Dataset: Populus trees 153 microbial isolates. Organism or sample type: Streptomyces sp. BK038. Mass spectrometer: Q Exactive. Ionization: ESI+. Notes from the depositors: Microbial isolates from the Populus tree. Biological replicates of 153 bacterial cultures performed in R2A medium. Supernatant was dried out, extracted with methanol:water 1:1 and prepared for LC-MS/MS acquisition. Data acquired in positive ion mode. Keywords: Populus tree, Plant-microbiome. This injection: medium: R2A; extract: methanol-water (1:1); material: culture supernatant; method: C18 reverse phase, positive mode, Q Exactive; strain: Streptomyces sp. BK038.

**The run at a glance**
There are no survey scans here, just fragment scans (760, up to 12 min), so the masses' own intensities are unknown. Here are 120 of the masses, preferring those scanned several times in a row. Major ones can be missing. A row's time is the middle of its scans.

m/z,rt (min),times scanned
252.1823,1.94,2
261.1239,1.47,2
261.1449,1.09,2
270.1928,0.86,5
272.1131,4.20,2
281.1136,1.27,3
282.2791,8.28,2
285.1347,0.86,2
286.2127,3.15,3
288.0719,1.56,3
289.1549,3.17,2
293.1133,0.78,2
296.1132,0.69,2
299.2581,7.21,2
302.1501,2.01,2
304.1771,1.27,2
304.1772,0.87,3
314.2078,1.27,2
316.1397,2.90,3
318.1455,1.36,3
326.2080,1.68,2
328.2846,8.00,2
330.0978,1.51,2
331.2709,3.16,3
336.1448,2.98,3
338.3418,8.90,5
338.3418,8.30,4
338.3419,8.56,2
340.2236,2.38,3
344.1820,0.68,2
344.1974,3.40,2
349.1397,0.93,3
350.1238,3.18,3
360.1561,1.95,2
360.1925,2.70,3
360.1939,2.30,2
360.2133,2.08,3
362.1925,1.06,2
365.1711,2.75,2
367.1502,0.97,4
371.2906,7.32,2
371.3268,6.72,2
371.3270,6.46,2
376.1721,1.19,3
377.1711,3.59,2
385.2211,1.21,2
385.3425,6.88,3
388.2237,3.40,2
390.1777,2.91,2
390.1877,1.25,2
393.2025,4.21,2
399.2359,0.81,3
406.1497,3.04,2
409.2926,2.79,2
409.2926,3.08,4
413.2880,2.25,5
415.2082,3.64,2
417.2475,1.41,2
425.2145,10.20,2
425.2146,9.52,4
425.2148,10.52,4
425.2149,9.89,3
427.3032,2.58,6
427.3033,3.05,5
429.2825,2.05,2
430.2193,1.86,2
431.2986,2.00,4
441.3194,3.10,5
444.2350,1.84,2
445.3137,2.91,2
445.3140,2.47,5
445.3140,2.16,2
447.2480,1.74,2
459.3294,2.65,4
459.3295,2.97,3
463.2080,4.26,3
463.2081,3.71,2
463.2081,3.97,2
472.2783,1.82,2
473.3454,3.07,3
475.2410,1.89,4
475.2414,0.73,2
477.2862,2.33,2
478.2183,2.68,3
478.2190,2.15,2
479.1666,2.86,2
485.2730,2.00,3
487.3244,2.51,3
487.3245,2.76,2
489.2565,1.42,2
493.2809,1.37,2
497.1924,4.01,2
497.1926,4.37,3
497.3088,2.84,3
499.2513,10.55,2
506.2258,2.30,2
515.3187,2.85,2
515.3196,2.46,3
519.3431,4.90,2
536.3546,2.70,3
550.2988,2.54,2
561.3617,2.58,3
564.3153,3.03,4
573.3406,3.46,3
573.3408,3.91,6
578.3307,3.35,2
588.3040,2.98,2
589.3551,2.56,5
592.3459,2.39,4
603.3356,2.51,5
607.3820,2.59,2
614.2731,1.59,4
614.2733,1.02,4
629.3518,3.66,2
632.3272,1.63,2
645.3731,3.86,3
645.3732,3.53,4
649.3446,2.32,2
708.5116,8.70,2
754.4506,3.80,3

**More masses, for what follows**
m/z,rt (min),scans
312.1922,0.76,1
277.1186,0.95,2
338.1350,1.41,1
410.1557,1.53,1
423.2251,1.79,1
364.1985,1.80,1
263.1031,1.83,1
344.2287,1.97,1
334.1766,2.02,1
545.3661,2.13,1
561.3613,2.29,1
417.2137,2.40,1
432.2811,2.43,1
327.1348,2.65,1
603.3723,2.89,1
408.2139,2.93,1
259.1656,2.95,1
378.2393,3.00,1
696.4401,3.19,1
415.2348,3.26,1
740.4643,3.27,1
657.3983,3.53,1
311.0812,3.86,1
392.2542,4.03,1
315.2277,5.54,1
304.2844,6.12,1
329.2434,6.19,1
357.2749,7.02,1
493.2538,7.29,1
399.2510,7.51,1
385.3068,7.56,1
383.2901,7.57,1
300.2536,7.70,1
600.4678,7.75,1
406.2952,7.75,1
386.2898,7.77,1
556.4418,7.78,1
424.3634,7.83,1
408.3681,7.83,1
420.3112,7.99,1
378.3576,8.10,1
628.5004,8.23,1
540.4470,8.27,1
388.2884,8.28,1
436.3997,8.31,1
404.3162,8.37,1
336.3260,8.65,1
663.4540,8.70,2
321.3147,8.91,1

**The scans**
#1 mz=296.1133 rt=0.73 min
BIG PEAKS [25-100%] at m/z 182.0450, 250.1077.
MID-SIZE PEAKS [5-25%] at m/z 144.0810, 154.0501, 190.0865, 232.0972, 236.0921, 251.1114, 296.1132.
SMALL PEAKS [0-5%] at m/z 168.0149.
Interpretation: Tentatively 2-[[(1R)-1-carboxy-2-phenylethyl]amino]pentanedioic acid, O=C(O)CCC(NC(Cc1ccccc1)C(=O)O)C(=O)O (C14H17NO6, [M+H]+). Estimated probability 0.56.
Ranked candidates for C14H17NO6 [M+H]+:
  2-[[(1R)-1-carboxy-2-phenylethyl]amino]pentanedioic acid, O=C(O)CCC(NC(Cc1ccccc1)C(=O)O)C(=O)O: 0.56
  2-[(1-carboxy-3-phenylpropyl)amino]butanedioic acid, O=C(O)CC(NC(CCc1ccccc1)C(=O)O)C(=O)O: 0.04
  not listed: 0.40
Peak formulas, by exact mass:
  296.1132 = C14H18NO6+ precursor
  250.1077 = C13H16NO4+ (loss of CH2O2)
  236.0921 = C12H14NO4+ (loss of C2H4O2)
  232.0972 = C13H14NO3+ (loss of CH2O2 + H2O)
  190.0865 = C11H12NO2+ (loss of C3H6O4)
  182.0450 = C8H8NO4+ (loss of C6H10O2)
  154.0501 = C7H8NO3+ (loss of C7H10O3)
  144.0810 = C10H10N+ (loss of C4H8O6)

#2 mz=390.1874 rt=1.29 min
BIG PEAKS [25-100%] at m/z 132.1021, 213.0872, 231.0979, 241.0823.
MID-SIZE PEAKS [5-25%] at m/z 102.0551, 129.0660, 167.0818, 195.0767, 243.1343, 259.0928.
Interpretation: Tentatively Glu-Ile-Glu, CCC(C)C(NC(=O)C(N)CCC(=O)O)C(=O)NC(CCC(=O)O)C(=O)O or a related isomer (C16H27N3O8, [M+H]+). Estimated probability 0.51.
Peak formulas, by exact mass:
  259.0928 = C10H15N2O6+ (loss of C6H13NO2)
  243.1343 = C11H19N2O4+ (loss of C5H9NO4)
  241.0823 = C10H13N2O5+ (loss of C6H15NO3)
  231.0979 = C9H15N2O5+ (loss of C7H13NO3)
  213.0872 = C9H13N2O4+ (loss of C7H15NO4)
  195.0767 = C9H11N2O3+ (loss of C7H17NO5)
  167.0818 = C8H11N2O2+
  132.1021 = C6H14NO2+
  129.0660 = C5H9N2O2+
  102.0551 = C4H8NO2+

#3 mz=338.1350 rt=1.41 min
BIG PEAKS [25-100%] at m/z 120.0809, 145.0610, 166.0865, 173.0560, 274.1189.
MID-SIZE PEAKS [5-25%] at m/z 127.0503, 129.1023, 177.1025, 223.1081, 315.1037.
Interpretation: Tentatively Asp-Gly-Phe, NC(CC(=O)O)C(=O)NCC(=O)NC(Cc1ccccc1)C(=O)O or a related isomer (C15H19N3O6, [M+H]+). Estimated probability 0.64.
Peak formulas, by exact mass:
  274.1189 = C14H16N3O3+ (loss of CH2O2 + H2O)
  223.1081 = C11H15N2O3+ (loss of C4H5NO3)
  177.1025 = C10H13N2O+ (loss of C5H7NO5)
  173.0560 = C6H9N2O4+ (loss of C9H11NO2)
  166.0865 = C9H12NO2+ (loss of C6H8N2O4)
  145.0610 = C5H9N2O3+ (loss of C10H11NO3)
  127.0503 = C5H7N2O2+
  120.0809 = C8H10N+

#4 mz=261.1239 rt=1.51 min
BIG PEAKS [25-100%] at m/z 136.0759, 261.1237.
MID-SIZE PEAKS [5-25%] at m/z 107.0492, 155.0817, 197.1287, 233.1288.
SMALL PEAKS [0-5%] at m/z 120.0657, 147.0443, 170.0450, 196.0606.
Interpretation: cyclo(tyrosyl-prolyl), O=C1NC(Cc2ccc(O)cc2)C(=O)N2CCCC12 or a close isomer (C14H16N2O3, [M+H]+). Estimated probability 0.94.
Peak formulas, by exact mass:
  261.1237 = C14H17N2O3+ precursor
  233.1288 = C13H17N2O2+ (loss of CO)
  155.0817 = C7H11N2O2+ (loss of C7H6O)
  147.0443 = C9H7O2+ (loss of C5H10N2O)
  136.0759 = C8H10NO+ (loss of C6H7NO2)
  120.0657 = C4H10NO3+ (loss of C10H7N)
  107.0492 = C7H7O+ (loss of C7H10N2O2)

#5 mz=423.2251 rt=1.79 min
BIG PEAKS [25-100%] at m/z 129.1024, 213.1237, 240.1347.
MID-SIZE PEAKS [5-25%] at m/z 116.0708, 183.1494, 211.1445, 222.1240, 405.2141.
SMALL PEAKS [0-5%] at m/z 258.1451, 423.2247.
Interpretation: Tentatively Glu-Lys-Phe, NCCCCC(NC(=O)C(N)CCC(=O)O)C(=O)NC(Cc1ccccc1)C(=O)O or a related isomer (C20H30N4O6, [M+H]+). Estimated probability 0.51.
Ranked candidates for C20H30N4O6 [M+H]+:
  Glu-Lys-Phe, NCCCCC(NC(=O)C(N)CCC(=O)O)C(=O)NC(Cc1ccccc1)C(=O)O: 0.22
  not listed: 0.78
Peak formulas, by exact mass:
  423.2247 = C20H31N4O6+ precursor
  405.2141 = C20H29N4O5+ (loss of H2O)
  258.1451 = C11H20N3O4+ (loss of C9H11NO2)
  240.1347 = C11H18N3O3+ (loss of C9H13NO3)
  222.1240 = C11H16N3O2+
  213.1237 = C10H17N2O3+
  211.1445 = C11H19N2O2+
  183.1494 = C10H19N2O+
  116.0708 = C5H10NO2+

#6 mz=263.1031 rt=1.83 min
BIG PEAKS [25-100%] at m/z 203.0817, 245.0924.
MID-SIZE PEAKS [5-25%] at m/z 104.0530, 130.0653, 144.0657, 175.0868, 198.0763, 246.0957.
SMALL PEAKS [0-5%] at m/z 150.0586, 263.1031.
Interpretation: Tentatively O=C(O)CC1NC(=O)C(Cc2ccccc2)NC1=O or a related isomer (C13H14N2O4, [M+H]+). Estimated probability 0.64.
Peak formulas, by exact mass:
  263.1031 = C13H15N2O4+ precursor
  245.0924 = C13H13N2O3+ (loss of H2O)
  203.0817 = C11H11N2O2+ (loss of C2H4O2)
  198.0763 = C9H12NO4+ (loss of C4H3N)
  175.0868 = C10H11N2O+ (loss of C3H4O3)
  144.0657 = C6H10NO3+ (loss of C7H5NO)
  130.0653 = C9H8N+ (loss of C4H7NO4)

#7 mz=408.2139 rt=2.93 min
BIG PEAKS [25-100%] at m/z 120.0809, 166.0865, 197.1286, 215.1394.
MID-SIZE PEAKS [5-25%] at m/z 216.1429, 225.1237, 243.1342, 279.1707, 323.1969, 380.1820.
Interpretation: Tentatively Glu-Ile-Phe, CCC(C)C(NC(=O)C(N)CCC(=O)O)C(=O)NC(Cc1ccccc1)C(=O)O or a related isomer (C20H29N3O6, [M+H]+). Estimated probability 0.52.
Peak formulas, by exact mass:
  380.1820 = C18H26N3O6+ (loss of C2H4)
  323.1969 = C17H27N2O4+ (loss of C3H3NO2)
  279.1707 = C15H23N2O3+ (loss of C5H7NO3)
  243.1342 = C11H19N2O4+ (loss of C9H11NO2)
  225.1237 = C11H17N2O3+ (loss of C9H13NO3)
  215.1394 = C10H19N2O3+ (loss of C10H11NO3)
  197.1286 = C10H17N2O2+
  166.0865 = C9H12NO2+
  120.0809 = C8H10N+

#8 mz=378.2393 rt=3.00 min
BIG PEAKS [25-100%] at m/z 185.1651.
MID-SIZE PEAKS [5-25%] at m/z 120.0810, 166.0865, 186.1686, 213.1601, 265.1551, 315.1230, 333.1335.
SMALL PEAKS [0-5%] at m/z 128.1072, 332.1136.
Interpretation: Tentatively Val-Leu-Phe, CC(C)CC(NC(=O)C(N)C(C)C)C(=O)NC(Cc1ccccc1)C(=O)O or a related isomer (C20H31N3O4, [M+H]+). Estimated probability 0.52. Class: Polypeptides.
Ranked candidates for C20H31N3O4 [M+H]+:
  Val-Leu-Phe, CC(C)CC(NC(=O)C(N)C(C)C)C(=O)NC(Cc1ccccc1)C(=O)O: 0.04
  Val-Ile-Phe, CCC(C)C(NC(=O)C(N)C(C)C)C(=O)NC(Cc1ccccc1)C(=O)O: 0.04
  Ile-Val-Phe, CCC(C)C(N)C(=O)NC(C(=O)NC(Cc1ccccc1)C(=O)O)C(C)C: 0.04
  Leu-Val-Phe, CC(C)CC(N)C(=O)NC(C(=O)NC(Cc1ccccc1)C(=O)O)C(C)C: 0.03
  not listed: 0.85
Peak formulas, by exact mass:
  265.1551 = C14H21N2O3+ (loss of C6H11NO)
  213.1601 = C11H21N2O2+ (loss of C9H11NO2)
  185.1651 = C10H21N2O+ (loss of C10H11NO3)
  166.0865 = C9H12NO2+
  120.0810 = C8H10N+

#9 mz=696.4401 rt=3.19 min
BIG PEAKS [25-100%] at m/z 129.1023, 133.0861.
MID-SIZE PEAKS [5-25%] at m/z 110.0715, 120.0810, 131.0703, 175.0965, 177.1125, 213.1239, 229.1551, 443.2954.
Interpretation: Tentatively HO-PEG15-OH, OCCOCCOCCOCCOCCOCCOCCOCCOCCOCCOCCOCCOCCOCCOCCO (C30H62O16, [M+NH4]+). Estimated probability 0.53.
Ranked candidates for C30H62O16 [M+NH4]+:
  HO-PEG15-OH, OCCOCCOCCOCCOCCOCCOCCOCCOCCOCCOCCOCCOCCOCCOCCO: 0.53
  not listed: 0.47
Peak formulas, by exact mass:
  177.1125 = C8H17O4+
  175.0965 = C8H15O4+
  133.0861 = C6H13O3+
  131.0703 = C6H11O3+

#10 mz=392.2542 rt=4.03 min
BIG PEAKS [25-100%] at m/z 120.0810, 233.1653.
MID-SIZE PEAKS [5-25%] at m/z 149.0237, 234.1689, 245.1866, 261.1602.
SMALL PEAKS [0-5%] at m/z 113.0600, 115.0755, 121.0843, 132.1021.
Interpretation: Tentatively Phe-Leu-Leu, CC(C)CC(NC(=O)C(CC(C)C)NC(=O)C(N)Cc1ccccc1)C(=O)O or a related isomer (C21H33N3O4, [M+H]+). Estimated probability 0.53.
Ranked candidates for C21H33N3O4 [M+H]+:
  Phe-Leu-Leu, CC(C)CC(NC(=O)C(CC(C)C)NC(=O)C(N)Cc1ccccc1)C(=O)O: 0.34
  Phe-Leu-Ile, CCC(C)C(NC(=O)C(CC(C)C)NC(=O)C(N)Cc1ccccc1)C(=O)O: 0.14
  Phe-Ile-Leu, CCC(C)C(NC(=O)C(N)Cc1ccccc1)C(=O)NC(CC(C)C)C(=O)O: 0.08
  Phe-Ile-Ile, CCC(C)C(NC(=O)C(NC(=O)C(N)Cc1ccccc1)C(C)CC)C(=O)O: 0.05
  not listed: 0.39
Peak formulas, by exact mass:
  261.1602 = C15H21N2O2+ (loss of C6H13NO2)
  245.1866 = C12H25N2O3+ (loss of C9H9NO)
  233.1653 = C14H21N2O+ (loss of C7H13NO3)
  149.0237 = C8H5O3+
  120.0810 = C8H10N+

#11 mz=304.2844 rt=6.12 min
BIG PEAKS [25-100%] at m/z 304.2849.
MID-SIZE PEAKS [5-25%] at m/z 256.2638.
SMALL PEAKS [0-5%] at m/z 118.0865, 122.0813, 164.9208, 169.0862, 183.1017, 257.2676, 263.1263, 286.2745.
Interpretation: Tentatively N,N-bis(2-hydroxyethyl)tridecan-1-amine oxide, CCCCCCCCCCCCC[N+]([O-])(CCO)CCO or a related isomer (C17H37NO3, [M+H]+). Estimated probability 0.67.
Peak formulas, by exact mass:
  304.2849 = C17H38NO3+ precursor
  286.2745 = C17H36NO2+ (loss of H2O)
  256.2638 = C16H34NO+ (loss of CH4O2)
  122.0813 = C4H12NO3+ (loss of C13H26)
  118.0865 = C5H12NO2+ (loss of C12H26O)

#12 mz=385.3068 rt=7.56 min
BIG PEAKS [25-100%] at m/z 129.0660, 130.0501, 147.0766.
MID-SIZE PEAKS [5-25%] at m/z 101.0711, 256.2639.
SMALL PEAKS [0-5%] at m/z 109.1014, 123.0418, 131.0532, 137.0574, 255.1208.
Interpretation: [M+H]+ of C21H40N2O4; probably Gln-C16:0, CCCCCCCCCCCCCCCC(=O)NC(CCC(N)=O)C(=O)O or a near isomer. Estimated probability 0.84.
Peak formulas, by exact mass:
  256.2639 = C16H34NO+ (loss of C5H7NO3)
  147.0766 = C5H11N2O3+
  130.0501 = C5H8NO3+
  129.0660 = C5H9N2O2+
  101.0711 = C4H9N2O+

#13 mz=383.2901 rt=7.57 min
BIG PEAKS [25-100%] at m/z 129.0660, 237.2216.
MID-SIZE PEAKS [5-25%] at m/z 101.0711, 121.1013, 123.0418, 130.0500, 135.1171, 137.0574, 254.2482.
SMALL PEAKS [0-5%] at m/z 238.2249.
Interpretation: Probably FA 16:1 amide of glutamine, C21H38N2O4, as [M+H]+. Estimated probability 0.73.
Peak formulas, by exact mass:
  254.2482 = C16H32NO+ (loss of C5H7NO3)
  237.2216 = C16H29O+ (loss of C5H10N2O3)
  135.1171 = C10H15+
  130.0500 = C5H8NO3+
  129.0660 = C5H9N2O2+
  121.1013 = C9H13+
  101.0711 = C4H9N2O+

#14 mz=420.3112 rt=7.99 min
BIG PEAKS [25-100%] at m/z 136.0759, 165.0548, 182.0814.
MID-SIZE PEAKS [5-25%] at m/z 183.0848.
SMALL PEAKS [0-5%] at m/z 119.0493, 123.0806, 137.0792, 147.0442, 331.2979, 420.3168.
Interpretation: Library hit: Tyr-C16:0; C25H41NO4; [M+H]+; CCCCCCCCCCCCCCCC(=O)NC(Cc1ccc(O)cc1)C(=O)O. Chain isomers are possible.
Peak formulas, by exact mass:
  182.0814 = C9H12NO3+
  165.0548 = C9H9O3+
  147.0442 = C9H7O2+
  136.0759 = C8H10NO+
  119.0493 = C8H7O+

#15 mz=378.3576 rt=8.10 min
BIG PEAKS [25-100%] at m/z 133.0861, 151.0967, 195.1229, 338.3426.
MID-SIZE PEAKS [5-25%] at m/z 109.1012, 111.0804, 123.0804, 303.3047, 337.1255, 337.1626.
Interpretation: Tentatively 2-[2-(2-pentadecoxyethoxy)ethoxy]ethanol, CCCCCCCCCCCCCCCOCCOCCOCCO or a related isomer (C21H44O4, [M+NH4]+). Estimated probability 0.53.
Peak formulas, by exact mass:
  151.0967 = C6H15O4+
  123.0804 = C8H11O+
  111.0804 = C7H11O+
  109.1012 = C8H13+

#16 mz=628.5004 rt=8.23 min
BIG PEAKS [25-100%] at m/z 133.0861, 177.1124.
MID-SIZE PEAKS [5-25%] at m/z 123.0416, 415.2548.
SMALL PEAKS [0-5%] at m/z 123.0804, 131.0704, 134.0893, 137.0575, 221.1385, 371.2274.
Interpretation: Tentatively CCCCCCCCCCCCCCOCCOCCOCCOCCOCCOCCOCCOCCOCCO or a related isomer (C32H66O10, [M+NH4]+). Estimated probability 0.51.
Peak formulas, by exact mass:
  415.2548 = C18H39O10+
  177.1124 = C8H17O4+
  133.0861 = C6H13O3+
  131.0704 = C6H11O3+

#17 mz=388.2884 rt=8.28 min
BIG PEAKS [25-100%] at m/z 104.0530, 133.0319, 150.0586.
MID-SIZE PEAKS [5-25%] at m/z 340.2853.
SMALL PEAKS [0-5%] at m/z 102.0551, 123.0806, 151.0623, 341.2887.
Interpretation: [M+H]+ of Met-C16:0 (C21H41NO3S); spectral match. CCCCCCCCCCCCCCCC(=O)NC(CCSC)C(=O)O Chain isomers are possible.
Peak formulas, by exact mass:
  340.2853 = C20H38NO3+ (loss of CH4S)
  150.0586 = C5H12NO2S+
  133.0319 = C5H9O2S+
  104.0530 = C4H10NS+
  102.0551 = C4H8NO2+

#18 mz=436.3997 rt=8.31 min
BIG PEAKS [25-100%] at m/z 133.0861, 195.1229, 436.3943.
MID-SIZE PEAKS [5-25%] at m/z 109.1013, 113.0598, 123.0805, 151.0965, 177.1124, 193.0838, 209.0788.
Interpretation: Tentatively 2-[2-[2-(2-hexadecoxyethoxy)ethoxy]ethoxy]ethanol, CCCCCCCCCCCCCCCCOCCOCCOCCOCCO or a related isomer (C24H50O5, [M+NH4]+). Estimated probability 0.67.
Peak formulas, by exact mass:
  195.1229 = C8H19O5+
  151.0965 = C6H15O4+
  123.0805 = C8H11O+
  113.0598 = C6H9O2+
  109.1013 = C8H13+

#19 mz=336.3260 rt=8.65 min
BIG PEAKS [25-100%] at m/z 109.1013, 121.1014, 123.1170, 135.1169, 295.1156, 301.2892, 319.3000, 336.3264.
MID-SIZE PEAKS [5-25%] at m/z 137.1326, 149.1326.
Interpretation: Probably FA 22:2 amide, C22H41NO, as [M+H]+. Estimated probability 0.83.
Peak formulas, by exact mass:
  336.3264 = C22H42NO+ precursor
  319.3000 = C22H39O+ (loss of NH3)
  301.2892 = C22H37+ (loss of H2O + NH3)
  149.1326 = C11H17+ (loss of C11H25NO)
  137.1326 = C10H17+ (loss of C12H25NO)
  135.1169 = C10H15+
  123.1170 = C9H15+
  121.1014 = C9H13+
  109.1013 = C8H13+

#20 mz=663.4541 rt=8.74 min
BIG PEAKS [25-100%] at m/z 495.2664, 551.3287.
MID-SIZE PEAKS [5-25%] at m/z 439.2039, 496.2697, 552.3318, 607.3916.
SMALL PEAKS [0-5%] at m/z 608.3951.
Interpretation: Neutral formula C42H63O4P ([M+H]+); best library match Tris(2,4-di-tert-butylphenyl)phosphate, SMILES CC(C)(C)c1ccc(OP(=O)(Oc2ccc(C(C)(C)C)cc2C(C)(C)C)Oc2ccc(C(C)(C)C)cc2C(C)(C)C)c(C(C)(C)C)c1.
Peak formulas, by exact mass:
  607.3916 = C38H56O4P+ (loss of C4H8)
  551.3287 = C34H48O4P+ (loss of C8H16)
  495.2664 = C30H40O4P+ (loss of C12H24)
  439.2039 = C26H32O4P+

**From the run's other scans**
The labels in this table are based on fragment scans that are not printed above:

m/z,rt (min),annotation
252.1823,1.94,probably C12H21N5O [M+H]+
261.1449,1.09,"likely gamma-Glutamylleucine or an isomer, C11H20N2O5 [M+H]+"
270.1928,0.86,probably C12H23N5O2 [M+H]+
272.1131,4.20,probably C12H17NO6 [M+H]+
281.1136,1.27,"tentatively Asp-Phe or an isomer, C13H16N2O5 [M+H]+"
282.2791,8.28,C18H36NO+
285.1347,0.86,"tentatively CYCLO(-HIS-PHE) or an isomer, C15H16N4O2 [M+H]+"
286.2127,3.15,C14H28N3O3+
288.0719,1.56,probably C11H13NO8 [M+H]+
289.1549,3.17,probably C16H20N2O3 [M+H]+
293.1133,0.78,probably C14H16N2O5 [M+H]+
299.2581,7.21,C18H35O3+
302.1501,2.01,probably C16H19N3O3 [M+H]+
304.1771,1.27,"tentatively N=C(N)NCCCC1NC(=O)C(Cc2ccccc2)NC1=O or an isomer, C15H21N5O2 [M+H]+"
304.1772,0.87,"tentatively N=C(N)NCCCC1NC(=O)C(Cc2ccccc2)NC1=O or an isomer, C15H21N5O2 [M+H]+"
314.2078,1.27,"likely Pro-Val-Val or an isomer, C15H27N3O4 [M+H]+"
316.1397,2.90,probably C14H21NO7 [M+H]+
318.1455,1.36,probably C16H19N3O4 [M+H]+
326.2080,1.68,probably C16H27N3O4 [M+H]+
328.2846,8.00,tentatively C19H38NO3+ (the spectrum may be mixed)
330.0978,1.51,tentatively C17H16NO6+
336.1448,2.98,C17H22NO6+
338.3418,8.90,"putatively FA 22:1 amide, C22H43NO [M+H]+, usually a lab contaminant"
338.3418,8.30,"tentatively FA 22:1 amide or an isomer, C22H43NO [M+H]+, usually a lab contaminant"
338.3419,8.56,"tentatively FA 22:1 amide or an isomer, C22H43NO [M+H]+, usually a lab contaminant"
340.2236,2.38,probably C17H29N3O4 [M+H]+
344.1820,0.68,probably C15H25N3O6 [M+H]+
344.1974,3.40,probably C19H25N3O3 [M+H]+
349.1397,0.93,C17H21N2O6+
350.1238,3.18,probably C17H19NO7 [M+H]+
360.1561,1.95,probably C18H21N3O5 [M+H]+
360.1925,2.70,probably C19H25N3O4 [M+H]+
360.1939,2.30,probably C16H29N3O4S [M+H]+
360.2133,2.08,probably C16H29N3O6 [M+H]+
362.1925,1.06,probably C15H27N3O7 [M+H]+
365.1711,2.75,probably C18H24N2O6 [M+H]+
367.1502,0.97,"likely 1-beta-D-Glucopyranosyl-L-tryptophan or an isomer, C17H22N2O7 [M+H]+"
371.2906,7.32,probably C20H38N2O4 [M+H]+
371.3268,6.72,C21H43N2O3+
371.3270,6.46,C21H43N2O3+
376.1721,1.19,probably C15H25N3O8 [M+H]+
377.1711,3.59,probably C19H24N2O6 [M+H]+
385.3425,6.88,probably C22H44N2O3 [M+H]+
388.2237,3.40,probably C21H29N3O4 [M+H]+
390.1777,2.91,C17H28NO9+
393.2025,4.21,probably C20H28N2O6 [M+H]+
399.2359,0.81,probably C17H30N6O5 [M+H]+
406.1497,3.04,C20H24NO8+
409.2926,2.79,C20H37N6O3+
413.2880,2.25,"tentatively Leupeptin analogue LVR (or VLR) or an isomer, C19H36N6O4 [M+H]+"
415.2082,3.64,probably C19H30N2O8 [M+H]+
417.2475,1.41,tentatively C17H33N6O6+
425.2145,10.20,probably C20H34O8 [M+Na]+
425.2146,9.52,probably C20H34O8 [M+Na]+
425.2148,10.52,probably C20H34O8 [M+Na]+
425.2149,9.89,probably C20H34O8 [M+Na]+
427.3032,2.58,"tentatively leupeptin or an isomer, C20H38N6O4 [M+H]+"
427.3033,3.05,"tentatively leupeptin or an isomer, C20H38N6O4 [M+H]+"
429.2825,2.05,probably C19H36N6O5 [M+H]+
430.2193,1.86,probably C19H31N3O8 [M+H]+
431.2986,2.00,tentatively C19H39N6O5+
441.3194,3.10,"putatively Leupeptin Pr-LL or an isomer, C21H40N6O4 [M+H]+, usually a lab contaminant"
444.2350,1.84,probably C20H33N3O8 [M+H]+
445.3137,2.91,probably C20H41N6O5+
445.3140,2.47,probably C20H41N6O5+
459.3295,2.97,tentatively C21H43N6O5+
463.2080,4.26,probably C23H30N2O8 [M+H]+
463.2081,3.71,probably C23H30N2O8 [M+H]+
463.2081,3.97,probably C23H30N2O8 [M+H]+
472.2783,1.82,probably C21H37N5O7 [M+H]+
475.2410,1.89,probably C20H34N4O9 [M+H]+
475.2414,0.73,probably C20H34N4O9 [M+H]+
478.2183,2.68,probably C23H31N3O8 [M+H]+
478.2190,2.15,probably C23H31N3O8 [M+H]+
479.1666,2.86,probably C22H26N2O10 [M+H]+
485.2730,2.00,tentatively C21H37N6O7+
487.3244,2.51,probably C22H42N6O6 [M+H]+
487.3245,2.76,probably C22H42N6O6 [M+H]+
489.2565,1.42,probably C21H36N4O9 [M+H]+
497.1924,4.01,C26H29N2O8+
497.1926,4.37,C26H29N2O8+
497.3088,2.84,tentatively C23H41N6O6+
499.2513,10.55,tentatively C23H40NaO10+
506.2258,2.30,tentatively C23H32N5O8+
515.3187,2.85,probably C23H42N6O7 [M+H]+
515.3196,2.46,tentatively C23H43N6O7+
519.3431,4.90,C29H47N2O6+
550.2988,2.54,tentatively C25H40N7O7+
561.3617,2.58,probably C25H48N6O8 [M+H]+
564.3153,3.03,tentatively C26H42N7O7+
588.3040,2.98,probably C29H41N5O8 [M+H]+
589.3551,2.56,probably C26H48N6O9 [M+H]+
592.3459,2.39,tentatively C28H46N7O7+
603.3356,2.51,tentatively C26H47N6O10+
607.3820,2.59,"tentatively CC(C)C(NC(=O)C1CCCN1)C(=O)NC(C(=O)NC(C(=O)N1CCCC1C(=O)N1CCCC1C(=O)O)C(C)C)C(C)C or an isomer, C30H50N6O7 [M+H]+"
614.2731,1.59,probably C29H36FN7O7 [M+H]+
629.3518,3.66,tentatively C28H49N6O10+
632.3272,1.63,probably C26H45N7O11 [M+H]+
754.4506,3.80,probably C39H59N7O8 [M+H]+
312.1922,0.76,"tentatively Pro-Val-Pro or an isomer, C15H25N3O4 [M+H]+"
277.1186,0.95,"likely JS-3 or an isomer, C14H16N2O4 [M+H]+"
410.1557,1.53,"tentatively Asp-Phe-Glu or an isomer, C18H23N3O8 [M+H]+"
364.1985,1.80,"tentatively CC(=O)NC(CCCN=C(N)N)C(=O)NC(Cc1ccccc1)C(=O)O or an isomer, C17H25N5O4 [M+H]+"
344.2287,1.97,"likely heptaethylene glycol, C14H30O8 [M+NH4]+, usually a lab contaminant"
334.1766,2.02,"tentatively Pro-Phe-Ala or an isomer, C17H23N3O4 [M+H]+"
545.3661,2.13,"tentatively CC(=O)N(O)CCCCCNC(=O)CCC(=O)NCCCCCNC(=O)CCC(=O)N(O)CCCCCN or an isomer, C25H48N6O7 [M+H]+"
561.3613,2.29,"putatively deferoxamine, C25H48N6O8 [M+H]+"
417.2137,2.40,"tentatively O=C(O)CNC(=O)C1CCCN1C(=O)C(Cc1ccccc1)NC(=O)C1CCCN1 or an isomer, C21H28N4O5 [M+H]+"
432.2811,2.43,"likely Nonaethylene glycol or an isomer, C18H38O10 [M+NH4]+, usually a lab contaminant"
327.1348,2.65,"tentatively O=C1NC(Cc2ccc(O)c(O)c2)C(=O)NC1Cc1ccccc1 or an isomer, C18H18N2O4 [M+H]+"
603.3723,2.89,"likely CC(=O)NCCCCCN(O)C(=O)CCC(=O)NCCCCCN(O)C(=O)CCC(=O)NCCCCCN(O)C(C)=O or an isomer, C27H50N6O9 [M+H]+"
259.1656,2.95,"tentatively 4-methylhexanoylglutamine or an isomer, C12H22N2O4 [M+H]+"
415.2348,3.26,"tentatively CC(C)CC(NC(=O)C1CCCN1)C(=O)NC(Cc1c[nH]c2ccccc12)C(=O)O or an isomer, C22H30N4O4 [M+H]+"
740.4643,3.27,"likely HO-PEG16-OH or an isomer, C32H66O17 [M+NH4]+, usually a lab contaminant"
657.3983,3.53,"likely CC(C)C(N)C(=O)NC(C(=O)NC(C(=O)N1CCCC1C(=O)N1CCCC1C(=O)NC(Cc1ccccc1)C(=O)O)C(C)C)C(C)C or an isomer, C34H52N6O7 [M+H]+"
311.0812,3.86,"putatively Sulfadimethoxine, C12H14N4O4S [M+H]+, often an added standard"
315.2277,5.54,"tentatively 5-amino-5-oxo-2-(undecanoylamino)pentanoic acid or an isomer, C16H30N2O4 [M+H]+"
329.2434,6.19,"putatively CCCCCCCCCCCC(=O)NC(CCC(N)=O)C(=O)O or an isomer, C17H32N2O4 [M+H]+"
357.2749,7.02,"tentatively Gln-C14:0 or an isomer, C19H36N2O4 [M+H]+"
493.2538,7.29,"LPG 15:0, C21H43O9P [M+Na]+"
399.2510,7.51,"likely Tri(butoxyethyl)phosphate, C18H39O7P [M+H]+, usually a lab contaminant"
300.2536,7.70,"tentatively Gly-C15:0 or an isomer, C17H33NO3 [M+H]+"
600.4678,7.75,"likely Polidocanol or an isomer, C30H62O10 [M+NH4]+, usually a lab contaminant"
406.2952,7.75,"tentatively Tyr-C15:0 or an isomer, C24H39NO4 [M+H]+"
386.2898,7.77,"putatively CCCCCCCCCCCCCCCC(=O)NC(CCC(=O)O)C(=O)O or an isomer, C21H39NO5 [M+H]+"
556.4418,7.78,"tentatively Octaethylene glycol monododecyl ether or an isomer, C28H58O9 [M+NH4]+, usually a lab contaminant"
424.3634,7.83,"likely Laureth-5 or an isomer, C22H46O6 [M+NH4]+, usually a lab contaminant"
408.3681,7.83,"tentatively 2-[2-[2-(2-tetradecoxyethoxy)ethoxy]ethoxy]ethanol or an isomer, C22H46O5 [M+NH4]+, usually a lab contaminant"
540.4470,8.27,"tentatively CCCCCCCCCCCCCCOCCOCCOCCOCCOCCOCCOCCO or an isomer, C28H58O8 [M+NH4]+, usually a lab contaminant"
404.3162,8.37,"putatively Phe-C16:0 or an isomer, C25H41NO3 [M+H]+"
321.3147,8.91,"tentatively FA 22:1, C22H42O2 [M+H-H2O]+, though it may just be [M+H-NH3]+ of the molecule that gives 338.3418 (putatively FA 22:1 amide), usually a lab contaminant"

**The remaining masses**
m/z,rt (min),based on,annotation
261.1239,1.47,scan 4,"cyclo(tyrosyl-prolyl) or an isomer, C14H16N2O3 [M+H]+"
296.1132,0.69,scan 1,"tentatively 2-[[(1R)-1-carboxy-2-phenylethyl]amino]pentanedioic acid, C14H17NO6 [M+H]+"
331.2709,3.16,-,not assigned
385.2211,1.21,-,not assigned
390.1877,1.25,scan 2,"tentatively Glu-Ile-Glu or an isomer, C16H27N3O8 [M+H]+"
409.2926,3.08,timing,probably [M+H-H2O]+ of the molecule that gives 427.3033 (tentatively leupeptin or an isomer)
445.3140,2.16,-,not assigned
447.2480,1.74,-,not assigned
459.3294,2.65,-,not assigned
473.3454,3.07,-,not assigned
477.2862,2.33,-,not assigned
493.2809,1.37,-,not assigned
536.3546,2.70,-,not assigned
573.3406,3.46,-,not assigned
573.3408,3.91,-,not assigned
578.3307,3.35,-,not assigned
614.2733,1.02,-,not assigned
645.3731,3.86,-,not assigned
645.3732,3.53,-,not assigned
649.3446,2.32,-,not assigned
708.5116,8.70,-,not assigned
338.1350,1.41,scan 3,"tentatively Asp-Gly-Phe or an isomer, C15H19N3O6 [M+H]+"
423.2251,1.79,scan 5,"tentatively Glu-Lys-Phe or an isomer, C20H30N4O6 [M+H]+"
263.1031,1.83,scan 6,"tentatively O=C(O)CC1NC(=O)C(Cc2ccccc2)NC1=O or an isomer, C13H14N2O4 [M+H]+"
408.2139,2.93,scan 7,"tentatively Glu-Ile-Phe or an isomer, C20H29N3O6 [M+H]+"
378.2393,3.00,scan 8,"tentatively Val-Leu-Phe or an isomer, C20H31N3O4 [M+H]+"
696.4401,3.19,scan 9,"tentatively HO-PEG15-OH, C30H62O16 [M+NH4]+, usually a lab contaminant"
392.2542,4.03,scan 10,"tentatively Phe-Leu-Leu or an isomer, C21H33N3O4 [M+H]+"
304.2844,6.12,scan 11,"tentatively N,N-bis(2-hydroxyethyl)tridecan-1-amine oxide or an isomer, C17H37NO3 [M+H]+, usually a lab contaminant"
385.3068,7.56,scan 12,"likely Gln-C16:0 or an isomer, C21H40N2O4 [M+H]+"
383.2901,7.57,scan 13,"likely FA 16:1 amide of glutamine, C21H38N2O4 [M+H]+"
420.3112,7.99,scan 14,"putatively Tyr-C16:0 or an isomer, C25H41NO4 [M+H]+"
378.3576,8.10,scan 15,"tentatively 2-[2-(2-pentadecoxyethoxy)ethoxy]ethanol or an isomer, C21H44O4 [M+NH4]+, usually a lab contaminant"
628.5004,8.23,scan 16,"tentatively CCCCCCCCCCCCCCOCCOCCOCCOCCOCCOCCOCCOCCOCCO or an isomer, C32H66O10 [M+NH4]+, usually a lab contaminant"
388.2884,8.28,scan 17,"putatively Met-C16:0 or an isomer, C21H41NO3S [M+H]+"
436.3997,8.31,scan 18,"tentatively 2-[2-[2-(2-hexadecoxyethoxy)ethoxy]ethoxy]ethanol or an isomer, C24H50O5 [M+NH4]+, usually a lab contaminant"
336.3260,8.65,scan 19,"likely FA 22:2 amide, C22H41NO [M+H]+, usually a lab contaminant"
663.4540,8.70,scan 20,"putatively Tris(2,4-di-tert-butylphenyl)phosphate, C42H63O4P [M+H]+, usually a lab contaminant"

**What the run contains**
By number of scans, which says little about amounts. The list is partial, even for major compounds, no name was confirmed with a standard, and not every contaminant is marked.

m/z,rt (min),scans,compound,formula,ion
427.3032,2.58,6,tentatively leupeptin or an isomer,C20H38N6O4,[M+H]+
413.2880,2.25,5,tentatively Leupeptin analogue LVR (or VLR) or an isomer,C19H36N6O4,[M+H]+
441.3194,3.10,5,"putatively Leupeptin Pr-LL or an isomer, usually a lab contaminant",C21H40N6O4,[M+H]+
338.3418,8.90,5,"putatively FA 22:1 amide, usually a lab contaminant",C22H43NO,[M+H]+
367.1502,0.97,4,likely 1-beta-D-Glucopyranosyl-L-tryptophan or an isomer,C17H22N2O7,[M+H]+
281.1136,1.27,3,tentatively Asp-Phe or an isomer,C13H16N2O5,[M+H]+
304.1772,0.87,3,tentatively N=C(N)NCCCC1NC(=O)C(Cc2ccccc2)NC1=O or an isomer,C15H21N5O2,[M+H]+
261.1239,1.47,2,cyclo(tyrosyl-prolyl) or an isomer,C14H16N2O3,[M+H]+
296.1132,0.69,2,tentatively 2-[[(1R)-1-carboxy-2-phenylethyl]amino]pentanedioic acid,C14H17NO6,[M+H]+
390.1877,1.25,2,tentatively Glu-Ile-Glu or an isomer,C16H27N3O8,[M+H]+
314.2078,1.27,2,likely Pro-Val-Val or an isomer,C15H27N3O4,[M+H]+
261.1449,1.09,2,likely gamma-Glutamylleucine or an isomer,C11H20N2O5,[M+H]+
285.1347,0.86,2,tentatively CYCLO(-HIS-PHE) or an isomer,C15H16N4O2,[M+H]+
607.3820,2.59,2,tentatively CC(C)C(NC(=O)C1CCCN1)C(=O)NC(C(=O)NC(C(=O)N1CCCC1C(=O)N1CCCC1C(=O)O)C(C)C)C(C)C or an isomer,C30H50N6O7,[M+H]+
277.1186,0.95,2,likely JS-3 or an isomer,C14H16N2O4,[M+H]+
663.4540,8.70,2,"putatively Tris(2,4-di-tert-butylphenyl)phosphate, usually a lab contaminant",C42H63O4P,[M+H]+
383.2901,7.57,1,likely FA 16:1 amide of glutamine,C21H38N2O4,[M+H]+
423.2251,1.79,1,tentatively Glu-Lys-Phe or an isomer,C20H30N4O6,[M+H]+
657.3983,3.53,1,likely CC(C)C(N)C(=O)NC(C(=O)NC(C(=O)N1CCCC1C(=O)N1CCCC1C(=O)NC(Cc1ccccc1)C(=O)O)C(C)C)C(C)C or an isomer,C34H52N6O7,[M+H]+
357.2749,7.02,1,tentatively Gln-C14:0 or an isomer,C19H36N2O4,[M+H]+
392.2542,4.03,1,tentatively Phe-Leu-Leu or an isomer,C21H33N3O4,[M+H]+
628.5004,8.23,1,"tentatively CCCCCCCCCCCCCCOCCOCCOCCOCCOCCOCCOCCOCCOCCO or an isomer, usually a lab contaminant",C32H66O10,[M+NH4]+
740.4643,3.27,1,"likely HO-PEG16-OH or an isomer, usually a lab contaminant",C32H66O17,[M+NH4]+
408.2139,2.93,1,tentatively Glu-Ile-Phe or an isomer,C20H29N3O6,[M+H]+
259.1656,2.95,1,tentatively 4-methylhexanoylglutamine or an isomer,C12H22N2O4,[M+H]+
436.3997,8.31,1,"tentatively 2-[2-[2-(2-hexadecoxyethoxy)ethoxy]ethoxy]ethanol or an isomer, usually a lab contaminant",C24H50O5,[M+NH4]+
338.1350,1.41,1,tentatively Asp-Gly-Phe or an isomer,C15H19N3O6,[M+H]+
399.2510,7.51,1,"likely Tri(butoxyethyl)phosphate, usually a lab contaminant",C18H39O7P,[M+H]+
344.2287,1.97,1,"likely heptaethylene glycol, usually a lab contaminant",C14H30O8,[M+NH4]+
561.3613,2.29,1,putatively deferoxamine,C25H48N6O8,[M+H]+
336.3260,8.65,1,"likely FA 22:2 amide, usually a lab contaminant",C22H41NO,[M+H]+
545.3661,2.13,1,tentatively CC(=O)N(O)CCCCCNC(=O)CCC(=O)NCCCCCNC(=O)CCC(=O)N(O)CCCCCN or an isomer,C25H48N6O7,[M+H]+
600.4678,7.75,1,"likely Polidocanol or an isomer, usually a lab contaminant",C30H62O10,[M+NH4]+
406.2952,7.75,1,tentatively Tyr-C15:0 or an isomer,C24H39NO4,[M+H]+
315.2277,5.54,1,tentatively 5-amino-5-oxo-2-(undecanoylamino)pentanoic acid or an isomer,C16H30N2O4,[M+H]+
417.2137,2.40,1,tentatively O=C(O)CNC(=O)C1CCCN1C(=O)C(Cc1ccccc1)NC(=O)C1CCCN1 or an isomer,C21H28N4O5,[M+H]+
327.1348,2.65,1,tentatively O=C1NC(Cc2ccc(O)c(O)c2)C(=O)NC1Cc1ccccc1 or an isomer,C18H18N2O4,[M+H]+
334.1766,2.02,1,tentatively Pro-Phe-Ala or an isomer,C17H23N3O4,[M+H]+
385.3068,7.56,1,likely Gln-C16:0 or an isomer,C21H40N2O4,[M+H]+
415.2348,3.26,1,tentatively CC(C)CC(NC(=O)C1CCCN1)C(=O)NC(Cc1c[nH]c2ccccc12)C(=O)O or an isomer,C22H30N4O4,[M+H]+
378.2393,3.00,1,tentatively Val-Leu-Phe or an isomer,C20H31N3O4,[M+H]+
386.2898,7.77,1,putatively CCCCCCCCCCCCCCCC(=O)NC(CCC(=O)O)C(=O)O or an isomer,C21H39NO5,[M+H]+
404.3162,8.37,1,putatively Phe-C16:0 or an isomer,C25H41NO3,[M+H]+
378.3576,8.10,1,"tentatively 2-[2-(2-pentadecoxyethoxy)ethoxy]ethanol or an isomer, usually a lab contaminant",C21H44O4,[M+NH4]+
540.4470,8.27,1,"tentatively CCCCCCCCCCCCCCOCCOCCOCCOCCOCCOCCOCCO or an isomer, usually a lab contaminant",C28H58O8,[M+NH4]+
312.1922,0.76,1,tentatively Pro-Val-Pro or an isomer,C15H25N3O4,[M+H]+
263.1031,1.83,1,tentatively O=C(O)CC1NC(=O)C(Cc2ccccc2)NC1=O or an isomer,C13H14N2O4,[M+H]+
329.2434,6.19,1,putatively CCCCCCCCCCCC(=O)NC(CCC(N)=O)C(=O)O or an isomer,C17H32N2O4,[M+H]+
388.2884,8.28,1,putatively Met-C16:0 or an isomer,C21H41NO3S,[M+H]+
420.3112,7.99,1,putatively Tyr-C16:0 or an isomer,C25H41NO4,[M+H]+
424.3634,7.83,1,"likely Laureth-5 or an isomer, usually a lab contaminant",C22H46O6,[M+NH4]+
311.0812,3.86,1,"putatively Sulfadimethoxine, often an added standard",C12H14N4O4S,[M+H]+
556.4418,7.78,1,"tentatively Octaethylene glycol monododecyl ether or an isomer, usually a lab contaminant",C28H58O9,[M+NH4]+
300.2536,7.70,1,tentatively Gly-C15:0 or an isomer,C17H33NO3,[M+H]+
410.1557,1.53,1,tentatively Asp-Phe-Glu or an isomer,C18H23N3O8,[M+H]+
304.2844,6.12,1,"tentatively N,N-bis(2-hydroxyethyl)tridecan-1-amine oxide or an isomer, usually a lab contaminant",C17H37NO3,[M+H]+
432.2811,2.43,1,"likely Nonaethylene glycol or an isomer, usually a lab contaminant",C18H38O10,[M+NH4]+
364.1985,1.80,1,tentatively CC(=O)NC(CCCN=C(N)N)C(=O)NC(Cc1ccccc1)C(=O)O or an isomer,C17H25N5O4,[M+H]+
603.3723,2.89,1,likely CC(=O)NCCCCCN(O)C(=O)CCC(=O)NCCCCCN(O)C(=O)CCC(=O)NCCCCCN(O)C(C)=O or an isomer,C27H50N6O9,[M+H]+
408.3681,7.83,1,"tentatively 2-[2-[2-(2-tetradecoxyethoxy)ethoxy]ethoxy]ethanol or an isomer, usually a lab contaminant",C22H46O5,[M+NH4]+
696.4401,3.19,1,"tentatively HO-PEG15-OH, usually a lab contaminant",C30H62O16,[M+NH4]+
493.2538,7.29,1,LPG 15:0,C21H43O9P,[M+Na]+